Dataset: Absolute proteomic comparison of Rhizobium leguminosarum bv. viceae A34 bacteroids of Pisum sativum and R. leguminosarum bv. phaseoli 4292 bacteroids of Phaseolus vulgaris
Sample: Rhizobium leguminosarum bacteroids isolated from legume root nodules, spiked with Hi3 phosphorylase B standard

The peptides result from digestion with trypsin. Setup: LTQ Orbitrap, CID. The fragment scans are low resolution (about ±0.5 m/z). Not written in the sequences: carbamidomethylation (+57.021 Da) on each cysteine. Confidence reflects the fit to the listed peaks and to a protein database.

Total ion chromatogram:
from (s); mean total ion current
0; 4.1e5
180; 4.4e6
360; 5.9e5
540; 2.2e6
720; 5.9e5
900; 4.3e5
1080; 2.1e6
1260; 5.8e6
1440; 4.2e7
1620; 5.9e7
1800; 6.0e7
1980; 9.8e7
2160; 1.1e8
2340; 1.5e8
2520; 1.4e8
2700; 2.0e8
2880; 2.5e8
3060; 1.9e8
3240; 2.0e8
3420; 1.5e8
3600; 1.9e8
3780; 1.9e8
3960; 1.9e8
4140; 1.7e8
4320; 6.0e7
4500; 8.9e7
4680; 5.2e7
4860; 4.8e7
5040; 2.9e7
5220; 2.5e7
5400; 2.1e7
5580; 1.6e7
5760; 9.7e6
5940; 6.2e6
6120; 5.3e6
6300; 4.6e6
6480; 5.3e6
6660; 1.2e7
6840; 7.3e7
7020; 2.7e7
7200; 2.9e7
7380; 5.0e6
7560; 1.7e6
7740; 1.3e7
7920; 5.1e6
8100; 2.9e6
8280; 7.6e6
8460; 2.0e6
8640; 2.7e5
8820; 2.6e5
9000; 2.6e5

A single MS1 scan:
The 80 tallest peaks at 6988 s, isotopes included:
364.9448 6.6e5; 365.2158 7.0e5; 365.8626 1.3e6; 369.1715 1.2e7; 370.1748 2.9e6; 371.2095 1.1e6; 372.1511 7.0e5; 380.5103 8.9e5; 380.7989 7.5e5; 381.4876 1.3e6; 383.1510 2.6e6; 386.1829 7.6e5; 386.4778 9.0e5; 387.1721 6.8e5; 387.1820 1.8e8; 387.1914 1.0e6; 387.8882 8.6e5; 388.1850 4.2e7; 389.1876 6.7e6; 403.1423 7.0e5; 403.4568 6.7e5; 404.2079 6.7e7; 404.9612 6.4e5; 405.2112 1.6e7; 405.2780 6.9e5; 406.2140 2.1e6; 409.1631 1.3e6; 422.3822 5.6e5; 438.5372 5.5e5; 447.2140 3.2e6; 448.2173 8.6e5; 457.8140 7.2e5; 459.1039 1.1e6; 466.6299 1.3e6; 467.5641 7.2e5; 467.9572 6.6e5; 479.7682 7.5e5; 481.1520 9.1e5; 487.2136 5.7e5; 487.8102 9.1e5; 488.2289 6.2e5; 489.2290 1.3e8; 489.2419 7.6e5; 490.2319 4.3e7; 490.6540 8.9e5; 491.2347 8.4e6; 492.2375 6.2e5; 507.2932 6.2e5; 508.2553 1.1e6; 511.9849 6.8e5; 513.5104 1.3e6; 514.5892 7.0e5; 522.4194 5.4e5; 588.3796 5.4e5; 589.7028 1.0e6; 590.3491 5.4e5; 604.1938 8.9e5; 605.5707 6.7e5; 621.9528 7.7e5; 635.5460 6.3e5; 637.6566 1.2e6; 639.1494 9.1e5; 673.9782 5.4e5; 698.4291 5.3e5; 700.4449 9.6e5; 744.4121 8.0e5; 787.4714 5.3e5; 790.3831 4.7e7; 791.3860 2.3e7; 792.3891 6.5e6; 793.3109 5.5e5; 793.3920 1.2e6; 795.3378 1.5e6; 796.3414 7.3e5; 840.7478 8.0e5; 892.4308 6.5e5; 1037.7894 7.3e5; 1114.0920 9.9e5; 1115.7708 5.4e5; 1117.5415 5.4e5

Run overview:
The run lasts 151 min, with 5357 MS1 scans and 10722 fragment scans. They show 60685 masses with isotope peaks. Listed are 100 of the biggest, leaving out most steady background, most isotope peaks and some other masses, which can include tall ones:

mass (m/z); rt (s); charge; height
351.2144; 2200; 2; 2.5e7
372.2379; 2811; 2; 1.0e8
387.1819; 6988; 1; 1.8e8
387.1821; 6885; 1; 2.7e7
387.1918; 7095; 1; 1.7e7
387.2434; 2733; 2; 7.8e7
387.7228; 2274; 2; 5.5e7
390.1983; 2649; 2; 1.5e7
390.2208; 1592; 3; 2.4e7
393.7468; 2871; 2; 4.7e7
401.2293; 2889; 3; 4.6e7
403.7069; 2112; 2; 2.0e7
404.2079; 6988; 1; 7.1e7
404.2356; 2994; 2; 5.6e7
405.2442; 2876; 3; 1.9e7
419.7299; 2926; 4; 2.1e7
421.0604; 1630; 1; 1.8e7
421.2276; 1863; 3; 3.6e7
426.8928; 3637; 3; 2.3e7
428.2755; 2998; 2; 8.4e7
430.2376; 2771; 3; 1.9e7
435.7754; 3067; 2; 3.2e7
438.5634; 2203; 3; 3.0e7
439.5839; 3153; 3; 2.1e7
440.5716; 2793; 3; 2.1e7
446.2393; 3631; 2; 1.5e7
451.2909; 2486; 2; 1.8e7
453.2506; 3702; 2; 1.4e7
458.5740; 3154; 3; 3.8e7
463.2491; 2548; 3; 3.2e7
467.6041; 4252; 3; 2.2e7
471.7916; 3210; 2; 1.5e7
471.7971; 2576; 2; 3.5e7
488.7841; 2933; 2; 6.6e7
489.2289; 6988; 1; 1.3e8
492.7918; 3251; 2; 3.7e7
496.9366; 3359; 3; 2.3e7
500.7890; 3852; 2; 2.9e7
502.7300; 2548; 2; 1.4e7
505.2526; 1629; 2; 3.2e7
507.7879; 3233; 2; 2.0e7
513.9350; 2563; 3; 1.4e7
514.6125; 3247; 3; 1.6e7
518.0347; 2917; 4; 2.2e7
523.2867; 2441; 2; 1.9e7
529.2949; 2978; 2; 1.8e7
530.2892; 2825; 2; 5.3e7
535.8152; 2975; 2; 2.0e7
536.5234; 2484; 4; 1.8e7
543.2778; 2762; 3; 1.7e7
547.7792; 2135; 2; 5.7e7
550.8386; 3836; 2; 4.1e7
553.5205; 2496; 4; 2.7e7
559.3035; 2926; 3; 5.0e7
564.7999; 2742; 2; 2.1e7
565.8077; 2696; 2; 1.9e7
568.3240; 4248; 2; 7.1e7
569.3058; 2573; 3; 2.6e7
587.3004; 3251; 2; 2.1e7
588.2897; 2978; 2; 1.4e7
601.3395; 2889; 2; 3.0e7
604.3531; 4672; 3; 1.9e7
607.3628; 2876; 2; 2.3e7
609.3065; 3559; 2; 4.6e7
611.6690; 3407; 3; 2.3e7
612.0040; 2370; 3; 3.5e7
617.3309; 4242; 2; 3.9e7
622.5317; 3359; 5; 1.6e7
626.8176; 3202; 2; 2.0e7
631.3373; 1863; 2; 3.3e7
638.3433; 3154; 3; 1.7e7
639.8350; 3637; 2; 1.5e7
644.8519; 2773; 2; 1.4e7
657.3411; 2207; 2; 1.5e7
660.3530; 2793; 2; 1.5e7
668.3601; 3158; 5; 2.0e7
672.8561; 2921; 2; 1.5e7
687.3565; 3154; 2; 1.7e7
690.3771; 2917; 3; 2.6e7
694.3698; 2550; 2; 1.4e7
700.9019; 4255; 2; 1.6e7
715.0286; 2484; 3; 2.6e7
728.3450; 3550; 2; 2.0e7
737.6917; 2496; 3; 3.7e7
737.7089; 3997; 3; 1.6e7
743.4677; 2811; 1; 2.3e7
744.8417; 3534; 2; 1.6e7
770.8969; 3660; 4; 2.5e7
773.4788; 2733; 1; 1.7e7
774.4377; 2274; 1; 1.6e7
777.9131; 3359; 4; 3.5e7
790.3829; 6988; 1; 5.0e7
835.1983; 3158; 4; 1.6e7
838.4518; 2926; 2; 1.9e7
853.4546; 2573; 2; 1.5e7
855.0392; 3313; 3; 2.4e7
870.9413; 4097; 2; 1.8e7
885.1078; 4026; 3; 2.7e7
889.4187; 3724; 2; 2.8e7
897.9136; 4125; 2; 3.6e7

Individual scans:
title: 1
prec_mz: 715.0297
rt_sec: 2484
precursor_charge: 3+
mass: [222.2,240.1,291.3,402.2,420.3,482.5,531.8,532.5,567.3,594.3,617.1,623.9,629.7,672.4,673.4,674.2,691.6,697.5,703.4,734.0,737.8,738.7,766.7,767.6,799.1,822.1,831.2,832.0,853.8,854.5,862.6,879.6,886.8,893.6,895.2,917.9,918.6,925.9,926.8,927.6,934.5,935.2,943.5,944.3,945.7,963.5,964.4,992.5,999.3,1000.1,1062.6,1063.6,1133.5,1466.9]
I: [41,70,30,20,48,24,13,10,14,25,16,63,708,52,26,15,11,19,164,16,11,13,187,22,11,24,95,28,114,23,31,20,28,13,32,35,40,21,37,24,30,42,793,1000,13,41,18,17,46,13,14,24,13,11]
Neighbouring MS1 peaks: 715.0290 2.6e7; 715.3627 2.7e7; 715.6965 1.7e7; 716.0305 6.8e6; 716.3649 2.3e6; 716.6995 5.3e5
What it could be:
- EKPQEGEIVAVGSGARDESGK [99%]
Protein: Co-chaperonin GroES (groES, B5ZRD7)
Ions assigned: b_2-H2O+ 240.1; y_3+ 291.3; y_4+ 420.3; y_10++ 482.5; b_5-H2O+ 594.3; y_19+++ 629.7; y_20+++ 672.4; y_16++ 766.7; y_17-H2O++ 822.1; y_17++ 831.2; b_17-H2O++ 853.8; b_17++ 862.6; y_18++ 895.2; b_18-H2O++ 917.9; y_19-H2O++ 934.5; y_19++ 943.5; y_10+ 963.5; y_10+ 13C 964.4; y_11+ 1062.6; b_10-H2O+ 1063.6

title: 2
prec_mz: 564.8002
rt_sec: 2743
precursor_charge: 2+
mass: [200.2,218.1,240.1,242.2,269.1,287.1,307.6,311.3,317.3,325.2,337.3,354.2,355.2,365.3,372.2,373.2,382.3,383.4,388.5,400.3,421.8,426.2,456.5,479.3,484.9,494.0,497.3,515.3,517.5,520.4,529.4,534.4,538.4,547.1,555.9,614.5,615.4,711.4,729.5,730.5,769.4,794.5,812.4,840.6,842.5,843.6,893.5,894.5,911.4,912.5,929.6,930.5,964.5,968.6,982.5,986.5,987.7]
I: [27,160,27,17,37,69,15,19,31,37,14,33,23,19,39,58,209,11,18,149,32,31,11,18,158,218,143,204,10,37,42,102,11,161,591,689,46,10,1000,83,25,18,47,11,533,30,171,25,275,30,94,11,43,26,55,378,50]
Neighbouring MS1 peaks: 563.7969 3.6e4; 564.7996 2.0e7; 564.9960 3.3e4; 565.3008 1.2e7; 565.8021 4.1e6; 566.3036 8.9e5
What it could be:
- AAGSLDPEAVAK [99%]
Protein: ABC transporter substrate-binding protein (A4U53_19940, A0A179BUD8)
Ions assigned: y_2+ 218.1; b_4-H2O+ 269.1; b_4+ 287.1; y_3+ 317.3; a_5+ 372.2; b_5-H2O+ 382.3; b_5-H2O+ 13C 383.4; b_5+ 400.3; y_8++ 421.8; y_10-H2O++ 484.9; y_10++ 494.0; b_6-H2O+ 497.3; b_6+ 515.3; y_11++ 529.4; prec-H2O++ 555.9; y_6+ 614.5; y_6+ 13C 615.4; y_7+ 729.5; y_7+ 13C 730.5; b_9+ 812.4; y_8+ 842.5; y_8+ 13C 843.6; b_10-H2O+ 893.5; b_10-H2O+ 13C 894.5; b_10+ 911.4; y_9+ 929.6; y_9+ 13C 930.5; b_11-H2O+ 964.5; y_10-H2O+ 968.6; b_11+ 982.5; y_10+ 986.5; y_10+ 13C 987.7

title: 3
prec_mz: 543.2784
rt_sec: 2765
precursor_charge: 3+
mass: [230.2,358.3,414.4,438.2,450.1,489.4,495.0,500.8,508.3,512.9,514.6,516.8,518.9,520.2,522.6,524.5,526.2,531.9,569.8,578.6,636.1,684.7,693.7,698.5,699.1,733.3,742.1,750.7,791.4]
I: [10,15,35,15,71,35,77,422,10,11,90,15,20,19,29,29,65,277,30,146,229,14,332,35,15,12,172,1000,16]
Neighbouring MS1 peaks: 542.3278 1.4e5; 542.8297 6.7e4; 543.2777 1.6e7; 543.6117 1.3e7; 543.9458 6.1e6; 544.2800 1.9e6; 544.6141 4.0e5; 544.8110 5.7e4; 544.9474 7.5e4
What it could be:
- GANDDQEAGINIVRR [99%]
Protein: Chaperonin GroEL (groEL, P34939)
Ions assigned: y_7++ 414.4; y_8++ 450.1; y_13+++ 500.8; y_9++ 514.6; y_14+++ 524.5; y_10++ 578.6; y_11++ 636.1; y_12++ 693.7; y_13++ 750.7

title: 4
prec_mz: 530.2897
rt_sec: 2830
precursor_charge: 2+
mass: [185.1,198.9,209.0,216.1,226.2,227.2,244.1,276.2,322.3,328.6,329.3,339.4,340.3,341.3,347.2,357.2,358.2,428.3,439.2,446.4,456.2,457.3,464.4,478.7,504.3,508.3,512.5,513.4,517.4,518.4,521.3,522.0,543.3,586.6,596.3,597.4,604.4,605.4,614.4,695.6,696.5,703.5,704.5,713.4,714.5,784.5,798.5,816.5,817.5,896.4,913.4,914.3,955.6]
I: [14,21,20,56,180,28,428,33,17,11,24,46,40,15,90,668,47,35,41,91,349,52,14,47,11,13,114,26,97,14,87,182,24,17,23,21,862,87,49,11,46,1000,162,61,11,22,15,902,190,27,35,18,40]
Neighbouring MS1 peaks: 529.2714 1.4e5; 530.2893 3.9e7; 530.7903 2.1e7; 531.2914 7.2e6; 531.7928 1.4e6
What it could be:
- NELVSAVAEK [99%]
Protein: DNA-binding protein HRL53 (P02348)
Ions assigned: a_2+ 216.1; b_2-H2O+ 226.2; b_2+ 244.1; y_2+ 276.2; b_3-H2O+ 339.4; y_3+ 347.2; b_3+ 357.2; b_3+ 13C 358.2; b_4-NH3+ 439.2; y_4+ 446.4; b_4+ 456.2; b_4+ 13C 457.3; y_5+ 517.4; y_5+ 13C 518.4; prec-H2O++ 521.3; b_5+ 543.3; b_6-H2O+ 596.3; y_6+ 604.4; y_6+ 13C 605.4; b_6+ 614.4; b_7-NH3+ 696.5; y_7+ 703.5; y_7+ 13C 704.5; b_7+ 713.4; b_7+ 13C 714.5; b_8+ 784.5; y_8+ 816.5; y_8+ 13C 817.5; b_9-NH3+ 896.4; b_9+ 913.4; b_9+ 13C 914.3

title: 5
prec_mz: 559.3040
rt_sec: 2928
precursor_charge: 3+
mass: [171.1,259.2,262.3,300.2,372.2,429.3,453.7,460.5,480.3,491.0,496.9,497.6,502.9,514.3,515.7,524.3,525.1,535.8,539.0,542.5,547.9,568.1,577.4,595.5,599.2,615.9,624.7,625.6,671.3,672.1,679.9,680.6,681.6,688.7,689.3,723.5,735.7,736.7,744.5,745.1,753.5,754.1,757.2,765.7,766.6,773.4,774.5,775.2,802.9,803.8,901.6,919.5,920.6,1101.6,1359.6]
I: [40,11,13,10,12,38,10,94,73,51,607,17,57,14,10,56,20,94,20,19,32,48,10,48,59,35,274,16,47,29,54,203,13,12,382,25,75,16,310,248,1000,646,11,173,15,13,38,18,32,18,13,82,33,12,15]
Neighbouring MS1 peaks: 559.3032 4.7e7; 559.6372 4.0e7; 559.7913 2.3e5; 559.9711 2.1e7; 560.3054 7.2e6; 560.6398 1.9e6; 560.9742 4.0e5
What it could be:
- AVEEISKPVKDAFDK [99%]
Protein: Phasin (GGE66_006090, A0A7W9ZYB1)
Ions assigned: b_2+ 171.1; b_3+ 300.2; b_4+ 429.3; y_8++ 460.5; y_4+ 480.3; y_13-H2O+++ 496.9; y_13+++ 502.9; y_14+++ 535.8; y_10++ 568.1; y_5+ 595.5; b_11++ 599.2; y_11++ 624.7; y_12-H2O++ 679.9; y_12-NH3++ 680.6; y_12++ 689.3; y_6+ 723.5; y_13-H2O++ 744.5; y_13-NH3++ 745.1; y_13++ 753.5; b_14++ 765.7; y_14++ 802.9; y_8+ 919.5; y_8+ 13C 920.6

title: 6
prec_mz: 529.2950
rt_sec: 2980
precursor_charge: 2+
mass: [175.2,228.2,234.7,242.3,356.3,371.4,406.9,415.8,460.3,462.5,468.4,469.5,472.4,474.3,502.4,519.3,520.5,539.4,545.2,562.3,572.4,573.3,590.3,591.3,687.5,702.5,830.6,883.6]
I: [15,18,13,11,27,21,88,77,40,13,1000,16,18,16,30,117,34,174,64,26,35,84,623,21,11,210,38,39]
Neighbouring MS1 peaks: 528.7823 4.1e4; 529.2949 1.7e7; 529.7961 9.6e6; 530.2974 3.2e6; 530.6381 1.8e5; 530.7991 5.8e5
What it could be:
- GGIQYAPPVR [99%]
Protein: Amino acid ABC transporter substrate-bindnig protein (BA011_06185, A0A1B1C6D6)
Ions assigned: b_3+ 228.2; b_4+ 356.3; y_3+ 371.4; y_7++ 415.8; y_4+ 468.4; y_4+ 13C 469.5; b_5-NH3+ 502.4; b_5+ 519.3; y_5+ 539.4; a_6+ 562.3; b_6-H2O+ 572.4; b_6-NH3+ 573.3; b_6+ 590.3; b_6+ 13C 591.3; b_7+ 687.5; y_6+ 702.5; y_7+ 830.6; b_9+ 883.6

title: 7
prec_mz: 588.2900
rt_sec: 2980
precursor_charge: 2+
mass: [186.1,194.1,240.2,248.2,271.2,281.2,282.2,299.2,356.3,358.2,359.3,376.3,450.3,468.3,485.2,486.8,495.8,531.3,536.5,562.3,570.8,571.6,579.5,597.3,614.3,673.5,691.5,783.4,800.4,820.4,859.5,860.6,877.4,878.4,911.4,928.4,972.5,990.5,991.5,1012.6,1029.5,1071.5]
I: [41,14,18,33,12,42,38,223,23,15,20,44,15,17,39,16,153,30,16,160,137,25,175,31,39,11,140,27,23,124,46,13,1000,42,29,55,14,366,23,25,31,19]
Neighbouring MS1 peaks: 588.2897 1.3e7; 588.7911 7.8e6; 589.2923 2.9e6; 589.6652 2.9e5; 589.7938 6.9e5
What it could be:
- NALGEEWQTK [99%]
Protein: Phosphonate ABC transporter, periplasmic phosphonate binding protein (DLJ82_3153, A0A2Z4YGZ0)
Ions assigned: b_2+ 186.1; y_2+ 248.2; a_3+ 271.2; b_3-H2O+ 281.2; b_3+ 299.2; b_4+ 356.3; y_3-NH3+ 359.3; y_3+ 376.3; b_5+ 485.2; y_8++ 495.8; y_9++ 531.3; y_4+ 562.3; prec-H2O++ 579.5; b_6-NH3+ 597.3; b_6+ 614.3; y_5+ 691.5; b_7-NH3+ 783.4; b_7+ 800.4; y_6+ 820.4; y_7-H2O+ 859.5; y_7-H2O+ 13C 860.6; y_7+ 877.4; y_7+ 13C 878.4; b_8-NH3+ 911.4; b_8+ 928.4; y_8+ 990.5; y_8+ 13C 991.5; b_9-NH3+ 1012.6; b_9+ 1029.5

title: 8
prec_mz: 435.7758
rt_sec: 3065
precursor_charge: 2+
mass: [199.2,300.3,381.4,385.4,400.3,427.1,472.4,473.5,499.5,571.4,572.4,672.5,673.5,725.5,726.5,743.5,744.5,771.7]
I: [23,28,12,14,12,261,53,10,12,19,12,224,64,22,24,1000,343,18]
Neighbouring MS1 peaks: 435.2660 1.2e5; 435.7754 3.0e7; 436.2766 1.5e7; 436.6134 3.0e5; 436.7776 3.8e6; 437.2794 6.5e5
What it could be:
- VISVSIPR [80%]
- VISVPTVR [10%]
Different peptides fit this precursor.
Protein: Uncharacterized protein (KIW84_015811, A0A9D5BRT9, Pisum sativum), if the peptide is right
Ions assigned (first sequence): b_3+ 300.3; y_3+ 385.4; prec-H2O++ 427.1; y_4+ 472.4; y_4+ 13C 473.5

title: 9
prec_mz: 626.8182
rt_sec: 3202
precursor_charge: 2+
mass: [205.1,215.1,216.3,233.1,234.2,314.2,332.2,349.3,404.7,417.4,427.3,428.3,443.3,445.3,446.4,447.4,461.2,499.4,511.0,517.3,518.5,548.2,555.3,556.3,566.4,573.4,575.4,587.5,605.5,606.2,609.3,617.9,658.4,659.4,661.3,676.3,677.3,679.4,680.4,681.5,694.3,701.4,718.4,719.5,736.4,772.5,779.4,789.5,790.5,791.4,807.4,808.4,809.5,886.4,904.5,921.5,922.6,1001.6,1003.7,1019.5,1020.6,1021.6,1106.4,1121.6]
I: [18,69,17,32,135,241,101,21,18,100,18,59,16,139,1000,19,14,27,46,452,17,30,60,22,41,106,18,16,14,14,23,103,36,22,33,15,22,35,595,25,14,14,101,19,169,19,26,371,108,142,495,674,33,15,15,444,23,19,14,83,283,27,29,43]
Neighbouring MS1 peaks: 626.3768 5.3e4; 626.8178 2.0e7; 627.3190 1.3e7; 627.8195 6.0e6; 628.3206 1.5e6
What it could be:
- MTVIQYAPDSK [99%]
Protein: Nitrogenase iron protein (GGE66_006889, A0A7X0A261)
Ions assigned: b_2-H2O+ 215.1; b_2+ 233.1; y_2+ 234.2; b_3-H2O+ 314.2; b_3+ 332.2; y_3+ 349.3; a_4+ 417.4; b_4+ 445.3; y_4+ 446.4; y_4+ 13C 447.4; y_5-H2O+ 499.4; y_9++ 511.0; y_5+ 517.3; y_5+ 13C 518.5; b_5-H2O+ 555.3; b_5+ 573.4; prec-H2O++ 617.9; y_6+ 680.4; y_6+ 13C 681.5; b_6-H2O+ 718.4; b_6-H2O+ 13C 719.5; b_6+ 736.4; a_7+ 779.4; b_7-H2O+ 789.5; b_7-H2O+ 13C 790.5; y_7-NH3+ 791.4; b_7+ 807.4; y_7+ 808.4; y_7+ 13C 809.5; y_8+ 921.5; y_8+ 13C 922.6; b_9-H2O+ 1001.6; b_9+ 1019.5; y_9+ 1020.6; y_9+ 13C 1021.6; y_10+ 1121.6

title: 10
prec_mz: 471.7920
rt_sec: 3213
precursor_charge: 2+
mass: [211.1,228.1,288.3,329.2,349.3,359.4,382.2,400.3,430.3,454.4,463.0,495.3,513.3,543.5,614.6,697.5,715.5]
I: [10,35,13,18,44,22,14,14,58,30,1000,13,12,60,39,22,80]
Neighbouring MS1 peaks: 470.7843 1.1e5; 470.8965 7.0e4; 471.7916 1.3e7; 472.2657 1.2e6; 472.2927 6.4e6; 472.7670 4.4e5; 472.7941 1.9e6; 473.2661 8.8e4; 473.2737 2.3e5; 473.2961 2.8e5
What it could be:
- LNTAIAAIR [99%]
Protein: Extracellular solute-binding, 3 family protein (DLJ82_0923, A0A2Z4YC74)
Ions assigned: b_2+ 228.1; y_2+ 288.3; b_3+ 329.2; y_7-H2O++ 349.3; y_3+ 359.4; b_4+ 400.3; y_4+ 430.3; prec-H2O++ 463.0; b_5-H2O+ 495.3; b_5+ 513.3; y_5+ 543.5; y_6+ 614.6; y_7-H2O+ 697.5; y_7+ 715.5

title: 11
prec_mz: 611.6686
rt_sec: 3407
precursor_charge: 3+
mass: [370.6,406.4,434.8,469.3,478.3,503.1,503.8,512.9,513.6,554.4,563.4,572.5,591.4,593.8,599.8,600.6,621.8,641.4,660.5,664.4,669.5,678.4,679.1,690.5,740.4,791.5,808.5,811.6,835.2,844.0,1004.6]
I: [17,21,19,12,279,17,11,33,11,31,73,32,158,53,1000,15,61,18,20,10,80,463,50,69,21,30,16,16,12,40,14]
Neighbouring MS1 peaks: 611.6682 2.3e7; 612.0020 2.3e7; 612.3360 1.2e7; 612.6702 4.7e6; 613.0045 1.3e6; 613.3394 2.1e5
What it could be:
- RDQIQVAGSSTVLPYAK [99%]
Protein: Phosphonate ABC transporter substrate-binding protein (GUK36_26135, A0A444HUQ4)
Ions assigned: b_7++ 406.4; y_4+ 478.3; b_10-H2O++ 512.9; b_11-H2O++ 563.4; b_11++ 572.5; y_5+ 591.4; b_12++ 621.8; b_5+ 641.4; b_13-H2O++ 669.5; b_13++ 678.4; y_6+ 690.5; b_6+ 740.4; y_7+ 791.5; b_16++ 844.0

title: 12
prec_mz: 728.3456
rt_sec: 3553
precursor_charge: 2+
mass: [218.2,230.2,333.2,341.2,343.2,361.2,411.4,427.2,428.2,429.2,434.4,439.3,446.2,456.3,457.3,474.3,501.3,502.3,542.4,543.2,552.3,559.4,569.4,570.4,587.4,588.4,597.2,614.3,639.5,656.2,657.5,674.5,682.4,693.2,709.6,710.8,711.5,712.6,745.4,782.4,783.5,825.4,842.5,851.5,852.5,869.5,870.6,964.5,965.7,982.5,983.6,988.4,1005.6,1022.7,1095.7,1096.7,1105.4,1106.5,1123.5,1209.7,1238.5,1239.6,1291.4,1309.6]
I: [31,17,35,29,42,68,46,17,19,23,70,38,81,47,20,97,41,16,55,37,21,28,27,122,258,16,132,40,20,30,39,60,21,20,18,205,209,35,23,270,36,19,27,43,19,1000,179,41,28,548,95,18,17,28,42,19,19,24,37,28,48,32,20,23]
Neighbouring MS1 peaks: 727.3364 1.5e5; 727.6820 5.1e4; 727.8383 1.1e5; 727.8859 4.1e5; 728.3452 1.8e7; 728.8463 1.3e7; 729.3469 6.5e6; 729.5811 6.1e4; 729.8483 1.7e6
What it could be:
- MDNLLSANYTDAK [99%]
Protein: Periplasmic binding protein domain family protein (A4U53_02920, A0A179BR41)
Ions assigned: y_2+ 218.2; b_3-H2O+ 343.2; b_3+ 361.2; y_4+ 434.4; a_4+ 446.2; b_4-H2O+ 456.3; b_4+ 474.3; a_5+ 559.4; b_5-H2O+ 569.4; b_5-NH3+ 570.4; b_5+ 587.4; b_5+ 13C 588.4; b_6-NH3+ 657.5; b_6+ 674.5; y_6+ 711.5; y_6+ 13C 712.6; b_7+ 745.4; y_7+ 782.4; y_7+ 13C 783.5; b_8-NH3+ 842.5; y_8-H2O+ 851.5; y_8+ 869.5; y_8+ 13C 870.6; y_9-H2O+ 964.5; y_9+ 982.5; y_9+ 13C 983.6; b_9+ 1022.7; y_10+ 1095.7; y_10+ 13C 1096.7; b_10-NH3+ 1106.5; b_10+ 1123.5; y_11+ 1209.7; b_12+ 1309.6

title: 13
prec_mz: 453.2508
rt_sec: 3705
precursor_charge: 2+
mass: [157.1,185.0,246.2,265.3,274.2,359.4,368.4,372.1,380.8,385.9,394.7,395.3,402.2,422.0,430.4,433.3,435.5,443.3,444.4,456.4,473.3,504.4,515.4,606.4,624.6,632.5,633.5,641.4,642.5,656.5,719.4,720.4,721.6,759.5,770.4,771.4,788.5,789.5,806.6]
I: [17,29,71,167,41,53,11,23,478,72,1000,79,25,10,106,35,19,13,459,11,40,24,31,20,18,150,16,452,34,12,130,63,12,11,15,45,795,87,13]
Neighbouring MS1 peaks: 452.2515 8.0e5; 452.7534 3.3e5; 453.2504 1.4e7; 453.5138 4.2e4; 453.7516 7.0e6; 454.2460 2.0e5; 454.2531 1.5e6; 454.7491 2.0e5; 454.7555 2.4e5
What it could be:
- CLKAPAFV [99%]
Protein: Glutathione-dependent peroxiredoxin (GGE66_006469, A0A7W9ZZ10)
Ions assigned: a_2+ 246.2; y_2+ 265.3; b_2+ 274.2; b_7++ 394.7; b_3+ 402.2; y_4+ 433.3; prec-H2O++ 444.4; b_4+ 473.3; y_5+ 504.4; y_6+ 632.5; y_6+ 13C 633.5; b_6+ 641.4; b_6+ 13C 642.5; b_7-NH3+ 771.4; b_7+ 788.5; b_7+ 13C 789.5

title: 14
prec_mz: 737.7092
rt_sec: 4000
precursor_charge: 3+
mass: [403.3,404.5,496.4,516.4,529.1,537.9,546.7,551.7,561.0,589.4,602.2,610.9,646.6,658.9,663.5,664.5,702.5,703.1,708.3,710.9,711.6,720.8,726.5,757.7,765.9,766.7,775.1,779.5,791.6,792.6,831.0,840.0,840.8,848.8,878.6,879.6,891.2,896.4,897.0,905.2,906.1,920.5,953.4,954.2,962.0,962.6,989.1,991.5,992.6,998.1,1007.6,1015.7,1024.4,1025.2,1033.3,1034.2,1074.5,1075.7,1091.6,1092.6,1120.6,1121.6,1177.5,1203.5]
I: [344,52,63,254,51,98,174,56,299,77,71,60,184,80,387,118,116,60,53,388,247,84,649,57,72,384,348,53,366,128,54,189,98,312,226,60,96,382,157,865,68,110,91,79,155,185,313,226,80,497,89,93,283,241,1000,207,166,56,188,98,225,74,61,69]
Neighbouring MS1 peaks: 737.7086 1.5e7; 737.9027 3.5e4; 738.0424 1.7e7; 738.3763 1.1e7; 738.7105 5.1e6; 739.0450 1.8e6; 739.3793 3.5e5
What it could be:
- LGEHNIDVLEGNEQFINAAK [99%]
Protein: Trypsin (P00761, Sus scrofa), a common contaminant
Ions assigned: y_4+ 403.3; y_4+ 13C 404.5; b_9++ 496.4; y_5+ 516.4; y_10++ 546.7; b_10++ 561.0; b_11++ 589.4; y_11++ 610.9; b_12++ 646.6; y_6+ 663.5; b_13++ 710.9; b_7+ 779.5; y_7+ 791.6; y_7+ 13C 792.6; y_15++ 831.0; b_15++ 848.8; b_8+ 878.6; b_8+ 13C 879.6; b_16++ 905.2; y_8+ 920.5; b_17++ 962.0; b_9+ 991.5; b_9+ 13C 992.6; b_19++ 1033.3; y_10-NH3+ 1074.5; y_10-NH3+ 13C 1075.7; y_10+ 1091.6; y_10+ 13C 1092.6; b_10+ 1120.6; b_10+ 13C 1121.6; b_11+ 1177.5

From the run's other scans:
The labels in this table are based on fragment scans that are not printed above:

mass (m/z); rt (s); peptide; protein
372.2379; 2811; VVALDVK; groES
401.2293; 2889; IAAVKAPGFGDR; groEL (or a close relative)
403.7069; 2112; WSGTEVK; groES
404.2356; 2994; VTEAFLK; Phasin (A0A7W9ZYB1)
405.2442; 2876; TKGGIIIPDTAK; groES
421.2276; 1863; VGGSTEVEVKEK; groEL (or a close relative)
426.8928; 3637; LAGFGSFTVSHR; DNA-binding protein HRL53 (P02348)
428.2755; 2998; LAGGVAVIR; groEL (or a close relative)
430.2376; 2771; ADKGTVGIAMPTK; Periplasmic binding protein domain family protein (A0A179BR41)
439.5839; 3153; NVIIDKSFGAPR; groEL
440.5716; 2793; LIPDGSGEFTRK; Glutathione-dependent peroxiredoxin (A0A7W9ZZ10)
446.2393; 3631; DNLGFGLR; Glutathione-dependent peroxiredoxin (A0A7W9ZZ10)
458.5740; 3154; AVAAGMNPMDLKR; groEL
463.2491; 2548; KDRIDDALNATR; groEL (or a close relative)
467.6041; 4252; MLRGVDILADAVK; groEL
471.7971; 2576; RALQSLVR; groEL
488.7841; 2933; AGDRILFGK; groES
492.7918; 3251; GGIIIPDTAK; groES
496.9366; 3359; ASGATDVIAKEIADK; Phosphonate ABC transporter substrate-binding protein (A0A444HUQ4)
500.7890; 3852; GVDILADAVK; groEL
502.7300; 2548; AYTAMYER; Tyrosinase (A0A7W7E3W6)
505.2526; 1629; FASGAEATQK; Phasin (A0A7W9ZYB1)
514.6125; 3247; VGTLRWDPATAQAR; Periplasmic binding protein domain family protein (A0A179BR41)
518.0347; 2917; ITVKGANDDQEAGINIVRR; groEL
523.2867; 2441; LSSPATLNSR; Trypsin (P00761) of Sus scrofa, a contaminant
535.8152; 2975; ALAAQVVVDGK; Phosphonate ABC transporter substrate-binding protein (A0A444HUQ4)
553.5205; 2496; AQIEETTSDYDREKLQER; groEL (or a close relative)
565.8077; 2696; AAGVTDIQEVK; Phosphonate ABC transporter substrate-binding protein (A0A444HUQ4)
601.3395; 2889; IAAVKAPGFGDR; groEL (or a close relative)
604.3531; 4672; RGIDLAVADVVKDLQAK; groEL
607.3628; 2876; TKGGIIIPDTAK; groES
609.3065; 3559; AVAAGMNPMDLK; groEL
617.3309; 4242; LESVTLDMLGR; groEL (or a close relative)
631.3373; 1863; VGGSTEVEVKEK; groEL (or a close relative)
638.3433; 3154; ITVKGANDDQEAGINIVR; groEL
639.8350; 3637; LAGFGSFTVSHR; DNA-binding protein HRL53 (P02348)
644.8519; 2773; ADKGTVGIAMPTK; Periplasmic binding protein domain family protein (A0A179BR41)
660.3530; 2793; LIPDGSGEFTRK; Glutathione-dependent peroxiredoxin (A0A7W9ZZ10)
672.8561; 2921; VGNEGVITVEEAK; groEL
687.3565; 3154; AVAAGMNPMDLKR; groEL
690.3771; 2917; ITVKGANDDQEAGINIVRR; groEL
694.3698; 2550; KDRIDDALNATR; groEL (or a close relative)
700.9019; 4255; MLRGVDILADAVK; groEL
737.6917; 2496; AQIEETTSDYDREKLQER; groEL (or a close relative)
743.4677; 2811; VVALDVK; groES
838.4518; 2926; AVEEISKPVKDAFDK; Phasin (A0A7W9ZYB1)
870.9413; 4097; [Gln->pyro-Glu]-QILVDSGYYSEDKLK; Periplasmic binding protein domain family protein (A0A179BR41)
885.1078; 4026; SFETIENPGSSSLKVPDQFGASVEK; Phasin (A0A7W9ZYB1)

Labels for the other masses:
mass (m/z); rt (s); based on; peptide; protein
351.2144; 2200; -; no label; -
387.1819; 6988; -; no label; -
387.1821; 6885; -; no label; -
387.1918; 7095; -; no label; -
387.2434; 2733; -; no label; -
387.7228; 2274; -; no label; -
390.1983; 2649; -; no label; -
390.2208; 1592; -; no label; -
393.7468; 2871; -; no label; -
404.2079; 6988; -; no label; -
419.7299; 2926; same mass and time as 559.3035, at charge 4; AVEEISKPVKDAFDK; Phasin (A0A7W9ZYB1)
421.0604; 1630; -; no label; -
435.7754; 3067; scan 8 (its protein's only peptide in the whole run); VISVSIPR (uncertain); Uncharacterized protein (A0A9D5BRT9), if the peptide is right (rests on one peptide)
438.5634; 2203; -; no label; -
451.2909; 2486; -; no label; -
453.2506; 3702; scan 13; CLKAPAFV; Glutathione-dependent peroxiredoxin (A0A7W9ZZ10)
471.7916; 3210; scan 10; LNTAIAAIR; Extracellular solute-binding, 3 family protein (A0A2Z4YC74)
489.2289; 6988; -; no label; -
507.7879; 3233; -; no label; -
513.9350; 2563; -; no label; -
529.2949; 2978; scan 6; GGIQYAPPVR; Amino acid ABC transporter substrate-bindnig protein (A0A1B1C6D6)
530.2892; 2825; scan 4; NELVSAVAEK; DNA-binding protein HRL53 (P02348)
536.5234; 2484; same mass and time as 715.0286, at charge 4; EKPQEGEIVAVGSGARDESGK; groES
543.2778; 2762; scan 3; GANDDQEAGINIVRR; groEL
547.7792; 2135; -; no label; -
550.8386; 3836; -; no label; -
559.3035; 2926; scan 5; AVEEISKPVKDAFDK; Phasin (A0A7W9ZYB1)
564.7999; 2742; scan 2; AAGSLDPEAVAK; ABC transporter substrate-binding protein (A0A179BUD8)
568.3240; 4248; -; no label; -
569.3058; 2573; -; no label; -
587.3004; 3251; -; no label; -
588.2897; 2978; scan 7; NALGEEWQTK; Phosphonate ABC transporter, periplasmic phosphonate binding protein (A0A2Z4YGZ0)
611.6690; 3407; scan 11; RDQIQVAGSSTVLPYAK; Phosphonate ABC transporter substrate-binding protein (A0A444HUQ4)
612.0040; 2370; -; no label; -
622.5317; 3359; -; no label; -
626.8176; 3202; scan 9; MTVIQYAPDSK; Nitrogenase iron protein (A0A7X0A261)
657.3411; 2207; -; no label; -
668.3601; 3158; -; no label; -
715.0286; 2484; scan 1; EKPQEGEIVAVGSGARDESGK; groES
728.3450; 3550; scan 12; MDNLLSANYTDAK; Periplasmic binding protein domain family protein (A0A179BR41)
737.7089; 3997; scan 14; LGEHNIDVLEGNEQFINAAK; Trypsin (P00761) of Sus scrofa, a contaminant
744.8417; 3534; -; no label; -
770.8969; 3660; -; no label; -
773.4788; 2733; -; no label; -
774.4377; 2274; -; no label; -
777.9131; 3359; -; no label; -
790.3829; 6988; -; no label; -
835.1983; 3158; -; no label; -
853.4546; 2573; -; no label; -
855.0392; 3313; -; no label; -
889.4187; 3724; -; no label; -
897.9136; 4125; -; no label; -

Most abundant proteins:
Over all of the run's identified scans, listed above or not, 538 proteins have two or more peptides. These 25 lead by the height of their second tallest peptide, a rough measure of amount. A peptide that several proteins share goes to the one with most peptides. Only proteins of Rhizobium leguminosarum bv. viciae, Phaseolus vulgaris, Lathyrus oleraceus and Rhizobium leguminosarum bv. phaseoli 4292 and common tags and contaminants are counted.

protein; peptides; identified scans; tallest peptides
Co-chaperonin GroES (groES, B5ZRD7); 19; 30; 1.0e8 6.6e7 3.7e7
Phasin (GGE66_006090, A0A7W9ZYB1); 29; 44; 5.6e7 5.6e7 5.0e7
Chaperonin GroEL (groEL, P34939); 72; 157; 8.4e7 4.6e7 4.6e7
Phosphonate ABC transporter substrate-binding protein (GUK36_26135, A0A444HUQ4); 33; 56; 2.3e7 2.3e7 2.0e7
DNA-binding protein HRL53 (P02348); 15; 23; 5.3e7 2.3e7 1.0e7
Periplasmic binding protein domain family protein (A4U53_02920, A0A179BR41); 18; 32; 2.0e7 1.9e7 1.8e7
Trypsin (P00761, Sus scrofa), a common contaminant; 4; 6; 1.0e8 1.9e7 1.6e7
Glutathione-dependent peroxiredoxin (GGE66_006469, A0A7W9ZZ10); 12; 19; 2.1e7 1.5e7 1.4e7
Amino acid ABC transporter substrate-bindnig protein (BA011_06185, A0A1B1C6D6); 17; 21; 1.8e7 1.4e7 1.2e7
Tyrosinase (GGE66_006743, A0A7W7E3W6); 35; 56; 1.4e7 1.2e7 5.8e6
Nitrogenase iron protein (GGE66_006889, A0A7X0A261); 18; 25; 2.0e7 1.2e7 6.6e6
Enolase (eno, B5ZNA1); 16; 24; 1.1e7 1.1e7 7.6e6
Phosphonate ABC transporter, periplasmic phosphonate binding protein (DLJ82_3153, A0A2Z4YGZ0); 17; 22; 1.4e7 1.1e7 8.8e6
ABC transporter substrate-binding protein (A4U53_19940, A0A179BUD8); 13; 19; 2.1e7 1.0e7 4.9e6
Elongation factor Tu (tuf, A0A2Z4YBJ5); 15; 21; 1.1e7 9.8e6 9.1e6
Periplasmic dipeptide transport protein (dppA, A0A2Z4YMM8); 42; 63; 1.2e7 9.1e6 7.7e6
Glycogen phosphorylase, muscle form (PYGM, P00489, Oryctolagus cuniculus), a common contaminant; 5; 8; 9.0e6 7.8e6 7.3e6
Extracellular solute-binding, 3 family protein (DLJ82_0923, A0A2Z4YC74); 21; 27; 1.5e7 7.2e6 4.9e6
Substrate-binding domain-containing protein (GUK36_10930, A0A6P0DEQ5); 14; 24; 9.0e6 7.1e6 4.2e6
Alpha-glucosides-binding periplasmic protein AglE (aglE, A0A2K9YXZ5); 21; 27; 9.3e6 7.0e6 3.5e6
Glyceraldehyde-3-phosphate dehydrogenase (epd, A0A2K9Z7Z0); 15; 23; 7.3e6 6.8e6 5.3e6
Nucleoside diphosphate kinase (ndk, B5ZWZ6); 7; 13; 7.4e6 6.7e6 3.3e6
Ferredoxin-like protein in nif region (GGE66_006457, A0A7X0A0B9); 6; 8; 8.0e6 6.4e6 2.3e6
Peptide ABC transporter substrate-binding protein (B5P46_16770, A0A4Q1TXF0); 20; 25; 7.2e6 6.2e6 1.8e6
Succinate--CoA ligase [ADP-forming] subunit alpha (sucD, A0A154ILX4); 13; 21; 6.5e6 6.2e6 5.8e6